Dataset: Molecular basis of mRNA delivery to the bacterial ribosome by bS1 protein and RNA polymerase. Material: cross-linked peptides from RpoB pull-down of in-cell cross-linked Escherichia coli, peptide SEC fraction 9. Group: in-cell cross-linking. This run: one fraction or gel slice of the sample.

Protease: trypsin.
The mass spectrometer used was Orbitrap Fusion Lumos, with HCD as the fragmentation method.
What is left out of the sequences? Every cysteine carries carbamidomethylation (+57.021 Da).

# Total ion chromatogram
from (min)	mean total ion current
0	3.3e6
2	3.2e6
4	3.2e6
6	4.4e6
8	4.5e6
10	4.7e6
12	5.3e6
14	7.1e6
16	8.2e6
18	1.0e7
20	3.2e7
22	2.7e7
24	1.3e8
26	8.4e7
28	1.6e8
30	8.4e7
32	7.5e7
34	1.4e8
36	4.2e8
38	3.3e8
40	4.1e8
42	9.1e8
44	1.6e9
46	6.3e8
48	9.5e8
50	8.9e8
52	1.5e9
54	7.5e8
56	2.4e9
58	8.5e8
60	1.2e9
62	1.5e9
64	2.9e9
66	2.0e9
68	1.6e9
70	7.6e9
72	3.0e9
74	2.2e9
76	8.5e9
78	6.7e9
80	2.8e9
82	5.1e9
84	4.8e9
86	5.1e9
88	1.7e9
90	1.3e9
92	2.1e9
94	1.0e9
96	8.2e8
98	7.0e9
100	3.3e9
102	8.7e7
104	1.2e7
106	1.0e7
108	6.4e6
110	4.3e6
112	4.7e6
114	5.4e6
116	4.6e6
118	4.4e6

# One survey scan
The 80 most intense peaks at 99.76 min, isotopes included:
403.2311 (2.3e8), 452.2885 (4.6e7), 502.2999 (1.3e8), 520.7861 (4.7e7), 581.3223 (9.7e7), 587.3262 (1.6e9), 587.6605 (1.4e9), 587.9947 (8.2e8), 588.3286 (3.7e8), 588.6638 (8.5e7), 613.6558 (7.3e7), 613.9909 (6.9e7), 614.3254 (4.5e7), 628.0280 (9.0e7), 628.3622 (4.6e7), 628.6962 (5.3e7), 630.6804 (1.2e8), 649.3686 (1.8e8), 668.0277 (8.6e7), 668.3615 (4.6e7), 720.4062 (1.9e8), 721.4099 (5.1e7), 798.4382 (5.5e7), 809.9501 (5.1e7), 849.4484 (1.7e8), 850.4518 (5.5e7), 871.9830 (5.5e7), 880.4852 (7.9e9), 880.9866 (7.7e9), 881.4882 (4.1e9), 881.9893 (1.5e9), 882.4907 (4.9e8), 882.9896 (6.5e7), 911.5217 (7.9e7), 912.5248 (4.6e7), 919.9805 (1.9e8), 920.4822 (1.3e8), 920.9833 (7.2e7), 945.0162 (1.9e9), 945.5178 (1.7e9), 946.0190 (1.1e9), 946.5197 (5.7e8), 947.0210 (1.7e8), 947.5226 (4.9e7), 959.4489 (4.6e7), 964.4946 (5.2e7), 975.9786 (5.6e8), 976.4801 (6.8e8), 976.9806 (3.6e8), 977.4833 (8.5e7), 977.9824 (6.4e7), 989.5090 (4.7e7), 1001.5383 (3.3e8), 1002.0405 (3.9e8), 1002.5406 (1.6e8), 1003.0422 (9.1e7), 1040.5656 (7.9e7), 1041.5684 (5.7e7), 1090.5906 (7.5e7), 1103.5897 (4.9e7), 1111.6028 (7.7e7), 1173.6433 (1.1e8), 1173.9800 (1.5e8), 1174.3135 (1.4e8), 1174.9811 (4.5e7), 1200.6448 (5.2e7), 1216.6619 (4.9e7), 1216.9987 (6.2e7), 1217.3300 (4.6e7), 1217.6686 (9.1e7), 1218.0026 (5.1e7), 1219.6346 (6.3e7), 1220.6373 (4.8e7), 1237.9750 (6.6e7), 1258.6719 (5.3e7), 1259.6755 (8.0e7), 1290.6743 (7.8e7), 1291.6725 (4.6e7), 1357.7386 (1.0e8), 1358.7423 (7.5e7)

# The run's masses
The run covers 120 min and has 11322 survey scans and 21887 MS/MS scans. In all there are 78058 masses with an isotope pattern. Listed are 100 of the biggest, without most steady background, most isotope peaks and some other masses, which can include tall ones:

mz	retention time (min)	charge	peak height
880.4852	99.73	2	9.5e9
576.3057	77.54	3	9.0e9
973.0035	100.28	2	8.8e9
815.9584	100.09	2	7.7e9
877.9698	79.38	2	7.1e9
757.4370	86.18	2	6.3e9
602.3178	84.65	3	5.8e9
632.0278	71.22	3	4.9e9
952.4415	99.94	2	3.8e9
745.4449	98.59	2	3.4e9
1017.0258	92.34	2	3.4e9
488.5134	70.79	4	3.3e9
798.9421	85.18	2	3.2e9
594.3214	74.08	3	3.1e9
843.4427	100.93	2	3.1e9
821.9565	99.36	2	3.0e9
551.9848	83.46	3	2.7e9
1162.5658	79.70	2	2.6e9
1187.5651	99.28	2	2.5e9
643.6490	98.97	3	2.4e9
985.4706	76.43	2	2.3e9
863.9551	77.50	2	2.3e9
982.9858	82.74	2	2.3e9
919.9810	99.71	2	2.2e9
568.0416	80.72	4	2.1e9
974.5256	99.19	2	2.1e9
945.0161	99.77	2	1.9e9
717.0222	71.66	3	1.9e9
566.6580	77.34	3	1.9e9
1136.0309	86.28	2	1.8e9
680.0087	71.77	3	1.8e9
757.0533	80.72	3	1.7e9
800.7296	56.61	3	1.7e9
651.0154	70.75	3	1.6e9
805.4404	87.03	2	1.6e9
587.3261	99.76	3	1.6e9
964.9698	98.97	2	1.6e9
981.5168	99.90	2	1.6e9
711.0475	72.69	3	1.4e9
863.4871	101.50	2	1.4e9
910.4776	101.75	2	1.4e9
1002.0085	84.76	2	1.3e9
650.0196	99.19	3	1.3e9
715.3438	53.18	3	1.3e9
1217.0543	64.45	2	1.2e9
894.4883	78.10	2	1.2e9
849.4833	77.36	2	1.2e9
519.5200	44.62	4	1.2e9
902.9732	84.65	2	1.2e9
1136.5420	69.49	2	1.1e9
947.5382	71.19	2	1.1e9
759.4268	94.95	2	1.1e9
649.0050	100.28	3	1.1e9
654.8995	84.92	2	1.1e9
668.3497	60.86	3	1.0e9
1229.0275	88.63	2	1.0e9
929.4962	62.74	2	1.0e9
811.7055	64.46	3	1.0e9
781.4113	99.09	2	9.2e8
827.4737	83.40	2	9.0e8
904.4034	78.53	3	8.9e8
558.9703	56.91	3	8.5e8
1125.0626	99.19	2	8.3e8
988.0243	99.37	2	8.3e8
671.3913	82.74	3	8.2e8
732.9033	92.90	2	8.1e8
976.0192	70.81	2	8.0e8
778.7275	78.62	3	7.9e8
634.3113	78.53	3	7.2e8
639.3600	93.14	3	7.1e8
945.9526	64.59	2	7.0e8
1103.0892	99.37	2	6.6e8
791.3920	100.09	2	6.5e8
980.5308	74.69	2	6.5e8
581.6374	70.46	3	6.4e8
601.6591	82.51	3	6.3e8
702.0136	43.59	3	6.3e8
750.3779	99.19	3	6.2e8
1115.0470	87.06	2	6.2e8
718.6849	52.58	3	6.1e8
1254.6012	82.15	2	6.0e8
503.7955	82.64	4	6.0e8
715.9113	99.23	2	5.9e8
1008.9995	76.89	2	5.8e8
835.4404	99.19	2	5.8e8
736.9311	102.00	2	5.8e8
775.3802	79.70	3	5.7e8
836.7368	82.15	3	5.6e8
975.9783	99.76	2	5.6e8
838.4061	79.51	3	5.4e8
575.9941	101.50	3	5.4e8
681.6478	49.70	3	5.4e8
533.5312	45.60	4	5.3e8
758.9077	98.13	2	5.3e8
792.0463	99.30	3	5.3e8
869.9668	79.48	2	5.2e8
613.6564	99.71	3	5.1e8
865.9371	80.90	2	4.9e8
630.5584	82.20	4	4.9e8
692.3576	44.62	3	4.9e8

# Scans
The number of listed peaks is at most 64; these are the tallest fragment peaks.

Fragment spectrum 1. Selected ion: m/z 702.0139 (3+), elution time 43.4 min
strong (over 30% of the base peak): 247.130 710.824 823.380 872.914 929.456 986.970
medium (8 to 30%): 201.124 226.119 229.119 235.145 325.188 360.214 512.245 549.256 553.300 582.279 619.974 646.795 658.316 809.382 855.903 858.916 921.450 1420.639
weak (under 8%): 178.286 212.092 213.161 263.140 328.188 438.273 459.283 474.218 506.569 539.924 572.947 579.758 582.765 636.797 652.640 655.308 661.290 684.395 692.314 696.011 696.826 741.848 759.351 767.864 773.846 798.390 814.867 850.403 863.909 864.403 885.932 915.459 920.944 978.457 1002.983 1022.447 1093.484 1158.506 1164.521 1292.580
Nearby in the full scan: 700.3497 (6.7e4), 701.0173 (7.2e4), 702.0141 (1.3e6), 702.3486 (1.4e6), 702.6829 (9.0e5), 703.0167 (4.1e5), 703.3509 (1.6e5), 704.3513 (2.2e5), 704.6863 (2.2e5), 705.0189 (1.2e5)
Assignments: y2+ +DI (247.130), y3+ +L (360.214), y4+ +V (459.283), y6+ +PQ (684.395), y16++ (885.932), y17++ +A (921.450), y18++ +Y (1002.983), b2+ +VY (263.140), b9+ (1022.447), b10+ +A (1093.484), b11+ +A (1164.521), b11++ (582.765), b12+ +Q (1292.580), b12++ (646.795), b13+ +Q (1420.639), b13++ (710.824), b14++ +P (759.351), b15++ +Q (823.380), b16++ +V (872.914), b17++ +L (929.456), b18++ +D (986.970), y2-H2O+ (229.119), b15-NH3++ (814.867), b16-H2O++ (863.909), b16-NH3++ (864.403), b17-NH3++ (920.944), b18-NH3++ (978.457), a2+ (235.145), prec-H2O+++ (696.011), int VL (213.161), int QP (226.119), int PQV (325.188), int VLD (328.188), int PQVL (438.273), int PQVLD (553.300)
Proposed peptides:
1. VYAGNEHNHAAQQPQVLDI (0.99)

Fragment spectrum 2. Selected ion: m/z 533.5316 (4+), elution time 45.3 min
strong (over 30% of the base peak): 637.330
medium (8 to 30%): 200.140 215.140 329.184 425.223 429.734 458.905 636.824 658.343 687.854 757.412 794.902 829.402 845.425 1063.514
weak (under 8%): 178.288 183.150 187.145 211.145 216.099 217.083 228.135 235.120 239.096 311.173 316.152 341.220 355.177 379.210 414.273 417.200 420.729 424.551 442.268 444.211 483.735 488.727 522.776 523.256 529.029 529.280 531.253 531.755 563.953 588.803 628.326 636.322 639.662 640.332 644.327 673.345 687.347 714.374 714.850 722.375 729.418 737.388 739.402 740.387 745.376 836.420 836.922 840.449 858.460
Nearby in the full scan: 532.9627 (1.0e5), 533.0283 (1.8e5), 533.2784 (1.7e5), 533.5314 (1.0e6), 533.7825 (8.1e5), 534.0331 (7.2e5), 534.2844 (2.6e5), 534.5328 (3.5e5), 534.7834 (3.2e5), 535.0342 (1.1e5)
Assignments: y3+ +PPK (341.220), y6+ +GCR (714.374), y7+ +N[Deamidated] (829.402), y8++ +H (483.735), y9+ +P (1063.514), y9+++ (355.177), y10++ +I (588.803), y11++ +P (637.330), y11+++ (425.223), y12++ +T (687.854), y12+++ (458.905), y13++ +V (737.388), y14++ +D (794.902), y15++ +T (845.425), y15+++ (563.953), y17+++ +NI (639.662), y18+++ +T (673.345), b2+ +IT (215.140), b3+ +N (329.184), b4+ +I (442.268), b6+ +TD (658.343), b7+ +V (757.412), b8+ +T (858.460), y15-H2O++ (836.420), b3-H2O+ (311.173), b6-H2O+ (640.332), b7-H2O+ (739.402), b7-NH3+ (740.387), b8-H2O+ (840.449), a2+ (187.145), a4+ (414.273), a7+ (729.418), prec-H2O++++ (529.029), prec-NH3++++ (529.280), int PI-CO (183.150), int NI-CO (200.140), int PI (211.145), int TN (216.099), int TD (217.083), int NI (228.135), int PH (235.120), int TDV (316.152), int TDVT (417.200), int NITD (444.211), y15-H2O++ isotope (836.922)
Proposed peptides:
1. ITNITDVTPIPHN[Deamidated]GCRPPK (0.99)

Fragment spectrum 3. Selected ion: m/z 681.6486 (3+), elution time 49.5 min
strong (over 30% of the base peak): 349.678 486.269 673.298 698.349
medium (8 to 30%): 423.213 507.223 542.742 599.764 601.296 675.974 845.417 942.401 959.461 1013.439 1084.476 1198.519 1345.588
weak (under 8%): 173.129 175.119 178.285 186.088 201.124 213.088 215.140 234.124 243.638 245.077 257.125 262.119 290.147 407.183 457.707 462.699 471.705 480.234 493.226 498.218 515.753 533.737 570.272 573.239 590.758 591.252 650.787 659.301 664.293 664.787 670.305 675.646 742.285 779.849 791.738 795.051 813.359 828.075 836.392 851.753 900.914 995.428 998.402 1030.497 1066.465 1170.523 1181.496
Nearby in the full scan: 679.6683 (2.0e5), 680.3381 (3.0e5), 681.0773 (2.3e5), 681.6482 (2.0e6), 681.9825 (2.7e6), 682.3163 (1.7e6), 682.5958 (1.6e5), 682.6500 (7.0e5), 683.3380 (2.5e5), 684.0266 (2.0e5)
Assignments: y1+ +R (175.119), y2+ +D (290.147), y4+ +PV (486.269), y4++ (243.638), y5+ +D (601.296), y6+ +P (698.349), y6++ (349.678), y7+ +F (845.417), y7++ (423.213), y8+ +N (959.461), y8++ (480.234), y9+ +A (1030.497), y9++ (515.753), b2+ +TV (201.124), b5+ +THM (570.272), b7+ +QD (813.359), b7++ (407.183), b8+ +E (942.401), b8++ (471.705), b9+ +A (1013.439), b9++ (507.223), b10+ +A (1084.476), b10++ (542.742), b11+ +N (1198.519), b11++ (599.764), b12+ +F (1345.588), b12++ (673.298), b8-H2O++ (462.699), b9-H2O+ (995.428), b9-H2O++ (498.218), b10-H2O+ (1066.465), b10-H2O++ (533.737), b11-NH3+ (1181.496), b11-H2O++ (590.758), b11-NH3++ (591.252), b12-H2O++ (664.293), b12-NH3++ (664.787), a2+ (173.129), a11+ (1170.523), prec-H2O+++ (675.646), prec-NH3+++ (675.974), int AN (186.088), int PD (213.088), int NF-CO (234.124), int DE (245.077), int AAN (257.125), int NF (262.119)
Proposed peptides:
1. TVTHMQDEAANFPDPVDR (0.99)

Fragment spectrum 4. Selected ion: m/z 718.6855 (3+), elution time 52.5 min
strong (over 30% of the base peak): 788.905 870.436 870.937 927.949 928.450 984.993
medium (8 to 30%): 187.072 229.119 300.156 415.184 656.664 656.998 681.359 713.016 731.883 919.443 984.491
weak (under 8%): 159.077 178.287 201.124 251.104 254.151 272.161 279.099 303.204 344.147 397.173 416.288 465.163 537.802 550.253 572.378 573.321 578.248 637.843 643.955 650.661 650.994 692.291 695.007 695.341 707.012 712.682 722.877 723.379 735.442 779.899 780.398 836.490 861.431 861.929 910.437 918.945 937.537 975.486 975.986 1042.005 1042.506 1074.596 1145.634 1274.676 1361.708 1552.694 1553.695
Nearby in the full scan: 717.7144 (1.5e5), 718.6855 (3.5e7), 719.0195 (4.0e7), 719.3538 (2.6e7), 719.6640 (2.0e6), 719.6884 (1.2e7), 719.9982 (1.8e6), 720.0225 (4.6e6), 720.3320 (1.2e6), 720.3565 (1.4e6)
Assignments: y3+ +GVK (303.204), y4+ +I (416.288), y6+ +GV (572.378), y7+ +Y (735.442), y8+ +T (836.490), y9+ +T (937.537), y10+ +H (1074.596), y10++ (537.802), y11+ +A (1145.634), y11++ (573.321), y12+ +E (1274.676), y12++ (637.843), y13+ +S (1361.708), y13++ (681.359), y14++ +T (731.883), y15++ +N (788.905), y16++ +Y (870.436), y17++ +D (927.949), y18++ +I (984.491), y18+++ (656.664), y19++ +D (1042.005), y19+++ (695.007), b2+ +AD (187.072), b3+ +I (300.156), b4+ +D (415.184), b5+ +Y (578.248), b6+ +N (692.291), y14-H2O++ (722.877), y15-H2O++ (779.899), y15-NH3++ (780.398), y16-H2O++ (861.431), y16-NH3++ (861.929), y17-H2O++ (918.945), y17-NH3++ (919.443), y18-H2O++ (975.486), y18-NH3++ (975.986), b4-H2O+ (397.173), a2+ (159.077), a3+ (272.161), a5+ (550.253), prec-H2O+++ (712.682), prec-NH3+++ (713.016), int DI-CO (201.124), int DI (229.119), int DY-CO (251.104), int DY (279.099), int DID (344.147), y18+++ isotope (656.998), y19+++ isotope (695.341), y14-H2O++ isotope (723.379), y16++ isotope (870.937), y17++ isotope (928.450), y18++ isotope (984.993), y19++ isotope (1042.506)
Proposed peptides:
1. ADIDYNTSEAHTTYGVIGVK (0.99)

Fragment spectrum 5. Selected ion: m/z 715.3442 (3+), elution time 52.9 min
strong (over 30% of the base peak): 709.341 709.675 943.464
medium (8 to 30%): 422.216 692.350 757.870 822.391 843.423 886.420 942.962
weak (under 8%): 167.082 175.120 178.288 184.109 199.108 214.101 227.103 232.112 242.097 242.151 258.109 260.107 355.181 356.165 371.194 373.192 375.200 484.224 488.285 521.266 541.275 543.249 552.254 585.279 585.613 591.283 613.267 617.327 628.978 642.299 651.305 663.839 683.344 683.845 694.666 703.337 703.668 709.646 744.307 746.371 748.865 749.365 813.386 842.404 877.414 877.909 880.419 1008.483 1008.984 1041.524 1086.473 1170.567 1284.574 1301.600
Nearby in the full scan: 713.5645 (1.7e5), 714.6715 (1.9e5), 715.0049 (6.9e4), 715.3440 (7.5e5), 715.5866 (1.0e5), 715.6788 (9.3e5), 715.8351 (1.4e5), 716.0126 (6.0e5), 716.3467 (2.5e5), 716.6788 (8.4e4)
Assignments: y1+ +R (175.120), y3+ +AE (375.200), y4+ +L (488.285), y5+ +E (617.327), y6+ +E (746.371), y7+ +P (843.423), y7++ (422.216), y9+ +PT (1041.524), y9++ (521.266), y10+ +E (1170.567), y11++ +R (663.839), y12++ +G (692.350), y13++ +M (757.870), y14++ +E (822.391), y15++ +Q (886.420), y15+++ (591.283), y16++ +L (942.962), y16+++ (628.978), y17++ +M (1008.483), b2+ +QM (260.107), b3+ +L (373.192), b9++ (552.254), b11+ +PT (1301.600), b11++ (651.305), y12-H2O++ (683.344), y13-H2O++ (748.865), y14-H2O++ (813.386), y15-H2O++ (877.414), y15-NH3++ (877.909), b2-H2O+ (242.097), b3-H2O+ (355.181), b3-NH3+ (356.165), b4-NH3+ (484.224), b5-NH3+ (613.267), b6-NH3+ (744.307), b9-NH3+ (1086.473), b9-H2O++ (543.249), b11-NH3+ (1284.574), b11-H2O++ (642.299), a2+ (232.112), prec-H2O+++ (709.341), prec-NH3+++ (709.675), int PT (199.108), int EP (227.103), int LQ (242.151), int QE (258.109), int LQE (371.194), y12-H2O++ isotope (683.845), y13-H2O++ isotope (749.365), y16++ isotope (943.464), y17++ isotope (1008.984)
Proposed peptides:
1. QMLQEMGREPTPEELAER (0.99)

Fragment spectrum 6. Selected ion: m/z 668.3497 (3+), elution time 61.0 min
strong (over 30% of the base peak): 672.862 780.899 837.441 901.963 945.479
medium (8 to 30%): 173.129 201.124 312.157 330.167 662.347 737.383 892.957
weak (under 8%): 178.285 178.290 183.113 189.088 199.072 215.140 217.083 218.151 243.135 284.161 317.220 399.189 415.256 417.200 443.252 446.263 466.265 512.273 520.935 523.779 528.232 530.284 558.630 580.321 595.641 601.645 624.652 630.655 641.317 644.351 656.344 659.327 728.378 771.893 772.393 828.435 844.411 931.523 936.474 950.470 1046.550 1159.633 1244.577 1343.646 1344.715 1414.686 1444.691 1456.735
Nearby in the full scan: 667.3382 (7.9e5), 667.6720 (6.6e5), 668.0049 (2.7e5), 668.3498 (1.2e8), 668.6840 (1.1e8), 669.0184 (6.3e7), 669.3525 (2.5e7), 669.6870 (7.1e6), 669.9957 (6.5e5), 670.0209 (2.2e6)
Assignments: y2+ +AK (218.151), y3+ +V (317.220), y4+ +E (446.263), y8+ (931.523), y8++ (466.265), y9+ +D (1046.550), y9++ (523.779), y10+ +I (1159.633), y10++ (580.321), y11++ +Q (644.351), y12+ +G (1344.715), y12++ (672.862), y13++ +E (737.383), y14++ +S (780.899), y15++ +L (837.441), y15+++ (558.630), y16++ +E (901.963), y16+++ (601.645), y17++ +S (945.479), y17+++ (630.655), b2+ +IS (201.124), b3+ +E (330.167), b4+ +L (443.252), b5+ +S (530.284), b6+ +E (659.327), b8+ +GQ (844.411), y13-NH3+ (1456.735), y13-H2O++ (728.378), y14-H2O++ (771.893), y14-NH3++ (772.393), y15-H2O++ (828.435), y16-H2O++ (892.957), y17-H2O++ (936.474), b2-H2O+ (183.113), b3-H2O+ (312.157), b5-H2O+ (512.273), b6-H2O+ (641.317), a2+ (173.129), a4+ (415.256), prec-H2O+++ (662.347), int SE-CO (189.088), int SE-H2O (199.072), int TL (215.140), int SE (217.083), int EL (243.135), int SELS (417.200)
Proposed peptides:
1. ISELSEGQIDTLRDEVAK (0.99)

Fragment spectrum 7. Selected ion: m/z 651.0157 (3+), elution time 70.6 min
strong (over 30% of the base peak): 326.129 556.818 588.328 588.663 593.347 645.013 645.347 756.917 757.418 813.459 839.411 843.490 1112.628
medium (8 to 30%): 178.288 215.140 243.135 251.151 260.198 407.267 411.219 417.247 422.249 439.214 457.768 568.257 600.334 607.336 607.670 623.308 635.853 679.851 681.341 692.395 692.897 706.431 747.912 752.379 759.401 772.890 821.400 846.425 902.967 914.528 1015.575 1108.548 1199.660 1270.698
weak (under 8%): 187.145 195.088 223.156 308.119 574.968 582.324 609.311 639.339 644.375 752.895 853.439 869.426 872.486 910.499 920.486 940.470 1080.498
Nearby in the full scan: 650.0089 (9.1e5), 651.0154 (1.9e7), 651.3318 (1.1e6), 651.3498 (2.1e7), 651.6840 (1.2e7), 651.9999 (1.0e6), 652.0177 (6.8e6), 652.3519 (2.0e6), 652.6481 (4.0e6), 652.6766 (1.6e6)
Assignments: y2+ +LK (260.198), y3+ +F (407.267), y4+ +W (593.347), y5+ +I (706.431), y6+ +H (843.490), y6++ (422.249), y7+ +A (914.528), y7++ (457.768), y8+ +T (1015.575), y9+ +P (1112.628), y9++ (556.818), y10+ +S (1199.660), y10++ (600.334), y11+ +A (1270.698), y11++ (635.853), y12++ +L (692.395), y13++ +E (756.917), y14++ +I (813.459), y15+++ +H (588.328), y16++ +G (910.499), y16+++ (607.336), b3+ +MGH (326.129), b4+ +I (439.214), b5+ +E (568.257), b6+ +L (681.341), b7+ +A (752.379), b8+ +S (839.411), b11+ +PTA (1108.548), b12++ +H (623.308), b13++ +I (679.851), b14++ +W (772.890), b15++ +F (846.425), b16++ +L (902.967), y13-H2O++ (747.912), b3-H2O+ (308.119), b8-H2O+ (821.400), a4+ (411.219), prec-H2O+++ (645.013), int GH (195.088), int IE-CO (215.140), int HI-CO (223.156), int IE (243.135), int HI (251.151), y15+++ isotope (588.663), y16+++ isotope (607.670), prec-H2O+++ isotope (645.347), y12++ isotope (692.897), y13++ isotope (757.418)
Proposed peptides:
1. MGHIELASPTAHIWFLK (0.99)

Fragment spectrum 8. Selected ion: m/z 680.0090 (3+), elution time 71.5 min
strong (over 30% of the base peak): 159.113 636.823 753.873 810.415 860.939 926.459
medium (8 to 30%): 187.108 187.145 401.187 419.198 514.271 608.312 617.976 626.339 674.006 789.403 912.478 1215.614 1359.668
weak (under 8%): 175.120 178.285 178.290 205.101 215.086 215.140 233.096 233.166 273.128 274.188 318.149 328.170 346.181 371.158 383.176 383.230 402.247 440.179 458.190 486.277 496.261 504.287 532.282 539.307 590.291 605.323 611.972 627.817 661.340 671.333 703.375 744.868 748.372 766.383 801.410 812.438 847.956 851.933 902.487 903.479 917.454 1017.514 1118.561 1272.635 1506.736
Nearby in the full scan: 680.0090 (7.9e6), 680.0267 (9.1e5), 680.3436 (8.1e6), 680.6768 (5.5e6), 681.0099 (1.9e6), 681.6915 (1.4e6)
Assignments: y1+ +R (175.120), y2+ +V (274.188), y3+ +Q (402.247), y4+ +H (539.307), y5+ +S (626.339), y6+ +Y (789.403), y7+ +I (902.487), y8+ +D (1017.514), y9+ +T (1118.561), y10+ +P (1215.614), y10++ (608.312), y11+ +G (1272.635), y11++ (636.823), y12+ +S (1359.668), y13+ +F (1506.736), y13++ (753.873), y14++ +L (810.415), y15++ +T (860.939), y16++ +M (926.459), y16+++ (617.976), b2+ +SV (187.108), b3+ +M (318.149), b4+ +T (419.198), b5+ +L (532.282), b7+ +FS (766.383), y11-H2O++ (627.817), y12-H2O++ (671.333), y13-H2O++ (744.868), y14-H2O++ (801.410), y15-H2O++ (851.933), y16-H2O++ (917.454), b4-H2O+ (401.187), b5-H2O+ (514.271), b6-H2O+ (661.340), b7-H2O+ (748.372), a2+ (159.113), a5+ (504.287), prec-H2O+++ (674.006), int TL-CO (187.145), int MT-CO (205.101), int MT-H2O (215.086), int TL (215.140), int MT (233.096), int MTL-H2O (328.170), int MTL (346.181), int GPTD (371.158)
Proposed peptides:
1. SVMTLFSGPTDIYSHQVR (0.99)

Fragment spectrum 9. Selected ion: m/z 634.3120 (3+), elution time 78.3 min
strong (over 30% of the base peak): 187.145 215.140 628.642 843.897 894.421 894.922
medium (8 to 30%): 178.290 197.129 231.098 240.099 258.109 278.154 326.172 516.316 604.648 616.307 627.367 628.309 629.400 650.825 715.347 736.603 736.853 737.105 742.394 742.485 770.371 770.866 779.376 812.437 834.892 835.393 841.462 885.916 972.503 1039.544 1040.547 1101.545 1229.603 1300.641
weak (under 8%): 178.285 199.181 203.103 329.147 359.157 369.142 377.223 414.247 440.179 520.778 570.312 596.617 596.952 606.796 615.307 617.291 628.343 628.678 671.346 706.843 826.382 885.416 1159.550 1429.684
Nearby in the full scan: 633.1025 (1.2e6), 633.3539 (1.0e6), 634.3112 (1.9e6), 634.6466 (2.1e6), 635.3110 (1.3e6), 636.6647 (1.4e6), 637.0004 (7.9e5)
Assignments: y2+ +MK (278.154), y3+ +V (377.223), y5+ +HL (627.367), y6+ +D (742.394), y7+ +V (841.462), y8+ +M (972.503), y9+ +E (1101.545), y10+ +Q (1229.603), y10++ (615.307), y11+ +A (1300.641), y11++ (650.825), y12+ +E (1429.684), y12++ (715.347), y13++ +Q (779.376), y14++ +E (843.897), y15++ +T (894.421), y15+++ (596.617), b2+ +IT (215.140), y10-NH3++ (606.796), y13-H2O++ (770.371), y13-NH3++ (770.866), y14-H2O++ (834.892), y15-H2O++ (885.416), y15-NH3++ (885.916), b2-H2O+ (197.129), b3-H2O+ (326.172), a2+ (187.145), prec-H2O+++ (628.309), prec-NH3+++ (628.642), int TE-CO (203.103), int TE (231.098), int EQ-H2O (240.099), int EQ (258.109), int QEA (329.147), int TEQ (359.157), y15+++ isotope (596.952), y14-H2O++ isotope (835.393), y15++ isotope (894.922)
Proposed peptides:
1. ITEQEAQEMVDHLVMK (0.99)

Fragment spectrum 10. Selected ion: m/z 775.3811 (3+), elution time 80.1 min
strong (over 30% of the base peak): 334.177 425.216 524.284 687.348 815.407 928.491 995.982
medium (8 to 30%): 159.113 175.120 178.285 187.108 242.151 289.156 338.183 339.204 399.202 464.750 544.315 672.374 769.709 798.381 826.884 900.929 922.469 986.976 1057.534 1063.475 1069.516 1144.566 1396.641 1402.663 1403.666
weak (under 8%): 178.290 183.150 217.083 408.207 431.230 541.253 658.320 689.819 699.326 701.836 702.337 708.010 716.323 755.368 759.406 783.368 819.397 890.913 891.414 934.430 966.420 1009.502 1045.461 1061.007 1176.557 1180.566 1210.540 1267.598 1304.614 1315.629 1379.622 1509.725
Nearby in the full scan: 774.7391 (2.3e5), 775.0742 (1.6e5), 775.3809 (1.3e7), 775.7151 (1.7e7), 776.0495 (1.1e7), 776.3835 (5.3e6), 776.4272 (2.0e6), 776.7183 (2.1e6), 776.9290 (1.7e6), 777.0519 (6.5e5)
Assignments: y1+ +R (175.120), y2+ +Y (338.183), y3+ +S (425.216), y4+ +V (524.284), y5+ +Y (687.348), y6+ +Q (815.407), y6++ (408.207), y7+ +L (928.491), y7++ (464.750), y8+ +E (1057.534), y9+ +S (1144.566), y11+ +GN (1315.629), y11++ (658.320), y12+ +S (1402.663), y12++ (701.836), y13++ +Y (783.368), y14++ +S (826.884), y15++ +Q (890.913), y17++ +PI (995.982), y18++ +F (1069.516), b2+ +SV (187.108), b3+ +F (334.177), b4+ +P (431.230), b5+ +I (544.315), b6+ +Q (672.374), b7+ +S (759.406), b8+ +Y (922.469), b9+ +S (1009.502), b11+ +GN (1180.566), b12+ +S (1267.598), b13+ +E (1396.641), b14+ +L (1509.725), y6-NH3+ (798.381), y6-H2O++ (399.202), y17-H2O++ (986.976), y18-NH3++ (1061.007), b13-NH3+ (1379.622), a2+ (159.113), prec-NH3+++ (769.709), int SE (217.083), int IQ (242.151), int PIQ (339.204), y12++ isotope (702.337), y15++ isotope (891.414), y12+ isotope (1403.666)
Proposed peptides:
1. SVFPIQSYSGNSELQYVSYR (0.99)

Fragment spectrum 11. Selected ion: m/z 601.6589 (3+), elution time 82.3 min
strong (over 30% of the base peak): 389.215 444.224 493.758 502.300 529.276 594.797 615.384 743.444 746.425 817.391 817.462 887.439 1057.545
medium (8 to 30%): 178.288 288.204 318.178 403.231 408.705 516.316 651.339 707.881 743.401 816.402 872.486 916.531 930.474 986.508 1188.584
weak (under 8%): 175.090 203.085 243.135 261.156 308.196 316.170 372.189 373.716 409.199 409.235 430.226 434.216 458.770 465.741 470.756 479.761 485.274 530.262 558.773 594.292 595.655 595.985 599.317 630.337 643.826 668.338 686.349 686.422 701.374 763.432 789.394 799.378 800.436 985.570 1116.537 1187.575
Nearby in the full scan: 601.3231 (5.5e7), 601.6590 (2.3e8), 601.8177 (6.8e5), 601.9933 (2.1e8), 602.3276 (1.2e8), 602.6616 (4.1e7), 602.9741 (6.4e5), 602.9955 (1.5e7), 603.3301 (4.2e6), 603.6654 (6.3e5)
Assignments: y2+ +NK (261.156), y3+ +G (318.178), y4+ +A (389.215), y5+ +L (502.300), y6+ +L (615.384), y6++ (308.196), y7+ +M (746.425), y7++ (373.716), y8+ +A (817.462), y8++ (409.235), y9+ +V (916.531), y9++ (458.770), y15++ (763.432), b3+ +NYR (434.216), b5+ +PV (630.337), b6+ +A (701.374), b7+ +D (816.402), b7++ (408.705), b8+ +A (887.439), b8++ (444.224), b9+ +V (986.508), b9++ (493.758), b10+ +A (1057.545), b10++ (529.276), b11+ +M (1188.584), b11++ (594.797), b12++ +L (651.339), b13++ +L (707.881), b14++ +A (743.401), y4-NH3+ (372.189), y5-NH3+ (485.274), y8-NH3+ (800.436), b7-NH3+ (799.378), prec-H2O+++ (595.655), prec-NH3+++ (595.985), int AM-CO (175.090), int AM (203.085), int AML (316.170)
Proposed peptides:
1. NYRPVADAVAMLLAGNK (0.99)
Probable second peptide in the scan: ERAEISMLEGAVLDIR [z=3] - y2+ (288.204), y3+ (403.231), y4+ (516.316), b5+ (599.317), b6+ (686.349), y6+ (686.422), y7+ (743.444), b7+ (817.391), y8+ (872.486), b8+ (930.474), y9+ (985.570), b10+ (1116.537), b11+ (1187.575)

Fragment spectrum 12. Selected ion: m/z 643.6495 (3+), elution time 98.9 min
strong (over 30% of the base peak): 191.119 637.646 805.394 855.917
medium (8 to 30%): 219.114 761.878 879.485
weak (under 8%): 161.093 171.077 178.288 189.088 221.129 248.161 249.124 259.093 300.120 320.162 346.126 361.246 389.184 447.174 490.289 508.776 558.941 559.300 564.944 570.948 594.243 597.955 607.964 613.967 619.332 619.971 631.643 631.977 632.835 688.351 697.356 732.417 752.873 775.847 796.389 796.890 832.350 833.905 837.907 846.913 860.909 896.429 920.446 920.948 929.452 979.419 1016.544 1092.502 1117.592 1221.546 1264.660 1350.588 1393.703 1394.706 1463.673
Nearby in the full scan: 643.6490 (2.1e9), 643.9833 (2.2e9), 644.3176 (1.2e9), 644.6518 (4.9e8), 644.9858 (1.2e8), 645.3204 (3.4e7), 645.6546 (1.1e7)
Assignments: y2+ +TK (248.161), y3+ +L (361.246), y4+ +E (490.289), y5+ +E (619.332), y6+ +L (732.417), y7+ +F (879.485), y8+ +H (1016.544), y8++ (508.776), y9+ +T (1117.592), y9++ (559.300), y10+ +F (1264.660), y10++ (632.835), y11+ +E (1393.703), y11++ (697.356), y12++ +E (761.878), y13++ +S (805.394), y14++ +T (855.917), y14+++ (570.948), y15++ +F (929.452), y15+++ (619.971), b2+ +AF (219.114), b3+ +T (320.162), y11-H2O++ (688.351), y12-H2O++ (752.873), y13-H2O++ (796.389), y14-H2O++ (846.913), y15-H2O++ (920.446), y15-NH3++ (920.948), b4-H2O+ (389.184), b13-H2O++ (775.847), a2+ (191.119), prec-H2O+++ (637.646), int TS-CO (161.093), int TS-H2O (171.077), int TS (189.088), int FT-CO (221.129), int FT (249.124), int EE (259.093), int SEE (346.126), int TSEE (447.174), y13-H2O++ isotope (796.890), y11+ isotope (1394.706)
Proposed peptides:
1. AFTSEEFTHFLEELTK (0.99)

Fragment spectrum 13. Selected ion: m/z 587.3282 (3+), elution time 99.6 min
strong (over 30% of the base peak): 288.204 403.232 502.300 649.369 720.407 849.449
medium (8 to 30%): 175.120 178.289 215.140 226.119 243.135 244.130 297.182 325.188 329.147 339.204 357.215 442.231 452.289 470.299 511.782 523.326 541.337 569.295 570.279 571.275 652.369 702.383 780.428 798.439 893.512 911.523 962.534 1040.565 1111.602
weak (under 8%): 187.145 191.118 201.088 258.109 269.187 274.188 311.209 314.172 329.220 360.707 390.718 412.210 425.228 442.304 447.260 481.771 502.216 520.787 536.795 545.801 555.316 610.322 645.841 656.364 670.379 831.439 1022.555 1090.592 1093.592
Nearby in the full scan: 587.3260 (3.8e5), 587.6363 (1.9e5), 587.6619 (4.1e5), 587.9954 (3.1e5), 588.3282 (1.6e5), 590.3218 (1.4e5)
Assignments: y1+ +R (175.120), y2+ +L (288.204), y3+ +D (403.232), y4+ +V (502.300), y5+ +F (649.369), y5++ (325.188), y6+ +A (720.407), y6++ (360.707), y7+ +E (849.449), y7++ (425.228), y8+ +L (962.534), y8++ (481.771), y9+ +Q (1090.592), y9++ (545.801), y10++ +E (610.322), y11++ +A (645.841), y12++ +L (702.383), b3+ +AAT (244.130), b4+ +I (357.215), b5+ +L (470.299), b6+ +A (541.337), b7+ +E (670.379), b8+ +Q (798.439), b9+ +L (911.523), b10+ +E (1040.565), b11+ +A (1111.602), y7-H2O+ (831.439), y9-H2O++ (536.795), b3-H2O+ (226.119), b4-H2O+ (339.204), b5-H2O+ (452.289), b6-H2O+ (523.326), b7-H2O+ (652.369), b8-H2O+ (780.428), b9-H2O+ (893.512), b10-H2O+ (1022.555), b11-H2O+ (1093.592), a4+ (329.220), a5+ (442.304), int TI-CO (187.145), int AE (201.088), int TI (215.140), int LE (243.135), int EQ (258.109), int LAE (314.172), int AEQ (329.147), int LAEQ (442.231)
Proposed peptides:
1. AATILAEQLEAFVDLR (0.99)

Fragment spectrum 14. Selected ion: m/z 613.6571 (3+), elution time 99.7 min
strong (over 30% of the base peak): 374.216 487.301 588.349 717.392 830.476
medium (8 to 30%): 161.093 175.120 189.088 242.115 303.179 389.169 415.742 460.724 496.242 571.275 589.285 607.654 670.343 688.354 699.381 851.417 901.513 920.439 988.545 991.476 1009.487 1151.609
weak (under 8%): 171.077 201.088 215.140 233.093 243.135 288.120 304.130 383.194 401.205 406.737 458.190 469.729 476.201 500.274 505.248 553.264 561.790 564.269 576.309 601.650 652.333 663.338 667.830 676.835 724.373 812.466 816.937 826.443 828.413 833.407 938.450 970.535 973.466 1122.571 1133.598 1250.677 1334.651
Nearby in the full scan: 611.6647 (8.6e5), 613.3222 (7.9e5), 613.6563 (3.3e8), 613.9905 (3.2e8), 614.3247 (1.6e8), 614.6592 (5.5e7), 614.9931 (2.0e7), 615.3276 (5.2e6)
Assignments: y1+ +R (175.120), y2+ +Q (303.179), y3+ +A (374.216), y4+ +L (487.301), y5+ +T (588.349), y6+ +E (717.392), y7+ +L (830.476), y7++ (415.742), y8+ +A (901.513), y9+ +S (988.545), y10+ +Y (1151.609), y10++ (576.309), y11+ +V (1250.677), b2+ +ST (189.088), b4+ +AE (389.169), b5+ +S (476.201), b6+ +I (589.285), b7+ +V (688.354), b8+ +Y (851.417), b9+ +S (938.450), b10+ +A (1009.487), b11+ +L (1122.571), y6-H2O+ (699.381), y7-H2O+ (812.466), y7-H2O++ (406.737), y9-H2O+ (970.535), y10-H2O+ (1133.598), y15-H2O++ (816.937), b2-H2O+ (171.077), b3-H2O+ (242.115), b5-H2O+ (458.190), b6-H2O+ (571.275), b7-H2O+ (670.343), b8-H2O+ (833.407), b9-H2O+ (920.439), b10-H2O+ (991.476), b13-H2O+ (1334.651), a2+ (161.093), prec-H2O+++ (607.654), int AE (201.088), int TL (215.140), int LE (243.135), int AES (288.120), int AESI (401.205)
Proposed peptides:
1. STAESIVYSALETLAQR (0.99)

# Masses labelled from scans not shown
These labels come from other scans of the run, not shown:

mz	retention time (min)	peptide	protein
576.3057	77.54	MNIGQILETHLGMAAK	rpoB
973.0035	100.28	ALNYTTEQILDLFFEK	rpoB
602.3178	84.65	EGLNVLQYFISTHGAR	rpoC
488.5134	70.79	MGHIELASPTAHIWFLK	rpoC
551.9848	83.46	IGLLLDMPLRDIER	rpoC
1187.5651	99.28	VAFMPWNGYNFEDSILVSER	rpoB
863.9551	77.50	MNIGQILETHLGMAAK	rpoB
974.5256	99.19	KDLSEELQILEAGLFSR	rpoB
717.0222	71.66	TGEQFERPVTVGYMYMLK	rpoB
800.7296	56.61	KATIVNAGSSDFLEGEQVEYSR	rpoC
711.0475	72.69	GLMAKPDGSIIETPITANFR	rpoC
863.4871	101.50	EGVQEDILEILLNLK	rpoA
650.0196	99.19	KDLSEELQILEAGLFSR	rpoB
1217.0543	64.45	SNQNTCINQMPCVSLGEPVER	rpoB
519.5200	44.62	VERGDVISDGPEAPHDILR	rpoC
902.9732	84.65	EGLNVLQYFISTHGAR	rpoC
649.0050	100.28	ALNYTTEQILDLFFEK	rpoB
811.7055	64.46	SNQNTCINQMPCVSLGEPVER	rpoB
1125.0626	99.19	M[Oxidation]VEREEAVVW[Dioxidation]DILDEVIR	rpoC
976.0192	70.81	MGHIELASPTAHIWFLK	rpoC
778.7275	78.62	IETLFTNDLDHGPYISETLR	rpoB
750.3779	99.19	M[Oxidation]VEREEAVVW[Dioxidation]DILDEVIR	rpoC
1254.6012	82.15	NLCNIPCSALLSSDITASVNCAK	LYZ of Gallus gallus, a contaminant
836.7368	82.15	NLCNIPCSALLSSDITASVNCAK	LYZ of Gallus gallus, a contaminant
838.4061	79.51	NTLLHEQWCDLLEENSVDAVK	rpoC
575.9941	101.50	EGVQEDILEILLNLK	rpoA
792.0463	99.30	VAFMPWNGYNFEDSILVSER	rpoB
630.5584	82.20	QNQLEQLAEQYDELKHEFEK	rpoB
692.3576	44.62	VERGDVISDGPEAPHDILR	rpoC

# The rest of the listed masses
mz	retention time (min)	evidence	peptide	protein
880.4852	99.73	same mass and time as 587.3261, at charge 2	AATILAEQLEAFVDLR	rpoA
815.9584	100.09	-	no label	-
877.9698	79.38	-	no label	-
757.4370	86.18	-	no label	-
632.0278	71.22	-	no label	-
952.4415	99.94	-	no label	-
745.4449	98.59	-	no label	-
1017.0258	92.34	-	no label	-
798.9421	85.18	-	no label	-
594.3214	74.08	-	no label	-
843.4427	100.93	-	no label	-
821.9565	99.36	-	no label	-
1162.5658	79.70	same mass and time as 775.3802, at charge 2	SVFPIQSYSGNSELQYVSYR	rpoB
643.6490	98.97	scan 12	AFTSEEFTHFLEELTK	eno
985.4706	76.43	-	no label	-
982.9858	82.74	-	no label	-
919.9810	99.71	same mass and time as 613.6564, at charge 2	STAESIVYSALETLAQR	rpsG
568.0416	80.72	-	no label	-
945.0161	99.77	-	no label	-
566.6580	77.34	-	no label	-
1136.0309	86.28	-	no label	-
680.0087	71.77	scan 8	SVMTLFSGPTDIYSHQVR	sspA
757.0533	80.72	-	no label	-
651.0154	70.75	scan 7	MGHIELASPTAHIWFLK	rpoC
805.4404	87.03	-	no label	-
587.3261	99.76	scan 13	AATILAEQLEAFVDLR	rpoA
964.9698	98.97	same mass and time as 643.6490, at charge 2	AFTSEEFTHFLEELTK	eno
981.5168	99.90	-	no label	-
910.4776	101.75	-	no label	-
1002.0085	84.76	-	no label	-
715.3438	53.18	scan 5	QMLQEMGREPTPEELAER	rpoD
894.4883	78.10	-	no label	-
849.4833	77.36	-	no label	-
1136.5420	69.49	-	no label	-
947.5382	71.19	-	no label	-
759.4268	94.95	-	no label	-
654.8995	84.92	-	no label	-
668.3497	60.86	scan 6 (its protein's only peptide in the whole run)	ISELSEGQIDTLRDEVAK	rpsM (rests on one peptide)
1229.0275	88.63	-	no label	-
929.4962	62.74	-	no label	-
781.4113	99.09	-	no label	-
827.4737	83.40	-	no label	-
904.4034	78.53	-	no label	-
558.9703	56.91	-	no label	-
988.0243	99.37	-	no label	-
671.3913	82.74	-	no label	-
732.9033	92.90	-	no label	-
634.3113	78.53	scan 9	ITEQEAQEMVDHLVMK	pflB
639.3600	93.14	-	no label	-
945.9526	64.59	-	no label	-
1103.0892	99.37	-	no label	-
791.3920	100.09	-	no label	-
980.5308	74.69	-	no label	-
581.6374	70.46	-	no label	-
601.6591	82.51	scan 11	NYRPVADAVAMLLAGNK	rapA
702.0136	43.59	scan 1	VYAGNEHNHAAQQPQVLDI	rplM
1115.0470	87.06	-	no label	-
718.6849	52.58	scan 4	ADIDYNTSEAHTTYGVIGVK	rpsC
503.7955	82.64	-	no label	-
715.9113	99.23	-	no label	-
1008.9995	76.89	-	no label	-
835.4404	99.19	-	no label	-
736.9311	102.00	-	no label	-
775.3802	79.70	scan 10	SVFPIQSYSGNSELQYVSYR	rpoB
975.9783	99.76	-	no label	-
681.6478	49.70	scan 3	TVTHMQDEAANFPDPVDR	dksA
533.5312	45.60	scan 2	ITNITDVTPIPHN[Deamidated]GCRPPK	rpsK
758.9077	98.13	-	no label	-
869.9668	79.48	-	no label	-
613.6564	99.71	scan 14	STAESIVYSALETLAQR	rpsG
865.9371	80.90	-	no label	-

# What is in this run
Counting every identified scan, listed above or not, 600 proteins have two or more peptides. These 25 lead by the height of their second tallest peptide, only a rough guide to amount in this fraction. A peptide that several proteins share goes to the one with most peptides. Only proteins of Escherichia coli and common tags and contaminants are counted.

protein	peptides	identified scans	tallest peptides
DNA-directed RNA polymerase subunit beta' (rpoC, P0A8T8)	77	623	5.8e9 3.3e9 2.7e9
DNA-directed RNA polymerase subunit beta (rpoB, P0A8V4)	75	485	9.0e9 1.9e9 1.3e9
DNA-directed RNA polymerase subunit alpha (rpoA, P0A7Z6)	24	126	1.6e9 5.4e8 3.0e8
RNA polymerase sigma factor RpoD (rpoD, P00579)	10	78	1.3e9 3.6e8 9.7e7
Stringent starvation protein A (sspA, P0ACA5)	14	60	1.8e9 3.3e8 1.6e8
RNA polymerase-associated protein RapA (rapA, P60241)	20	68	6.3e8 3.2e8 1.7e8
DNA-directed RNA polymerase subunit omega (rpoZ, P0A802)	10	59	3.1e8 2.5e8 1.1e8
Small ribosomal subunit protein uS3 (rpsC, P0A7V5)	5	39	6.1e8 1.3e8 9.2e7
Small ribosomal subunit protein uS4 (rpsD, P0A7W0)	4	39	1.5e9 1.2e8 1.0e7
Glutathione S-transferase class-mu 26 kDa isozyme (P08515, Schistosoma japonicum)	12	168	1.1e8 1.1e8 8.6e7
Elongation factor Tu (tufA, P0A6N3)	17	68	2.9e8 1.1e8 1.0e8
6-phosphogluconate dehydrogenase, decarboxylating (gnd, P00350)	9	11	1.3e8 1.1e8 7.4e6
Small ribosomal subunit protein uS5 (rpsE, P0A7W3)	7	57	1.0e8 1.0e8 8.3e6
Pyruvate dehydrogenase E1 component (aceE, P0AFG9)	12	28	2.7e8 8.6e7 3.4e7
Enolase (eno, P0A6Q1)	11	30	2.4e9 8.4e7 5.5e7
Large ribosomal subunit protein uL24 (rplX, P60625)	3	31	8.3e7 7.9e7 7.7e6
Formate acetyltransferase 1 (pflB, P09373)	19	59	7.2e8 7.7e7 6.8e7
Chaperone protein DnaK (dnaK, P0A6Z0)	21	43	9.1e7 7.4e7 6.6e7
Glutamate decarboxylase alpha (gadA, P58228)	13	27	1.6e8 7.2e7 3.9e7
Large ribosomal subunit protein uL13 (rplM, P0AA12)	8	24	6.3e8 7.1e7 2.1e7
Small ribosomal subunit protein bS1 (rpsA, P0AG69)	20	73	8.5e7 7.0e7 3.5e7
Lon protease (lon, P0A9M0)	15	30	7.3e7 6.9e7 3.5e7
Large ribosomal subunit protein uL1 (rplA, P0A7L2)	7	33	1.5e8 6.7e7 4.0e7
Elongation factor G (fusA, P0A6N0)	15	61	8.6e7 6.3e7 6.2e7
Small ribosomal subunit protein uS2 (rpsB, P0A7V2)	5	18	8.4e7 6.1e7 2.3e6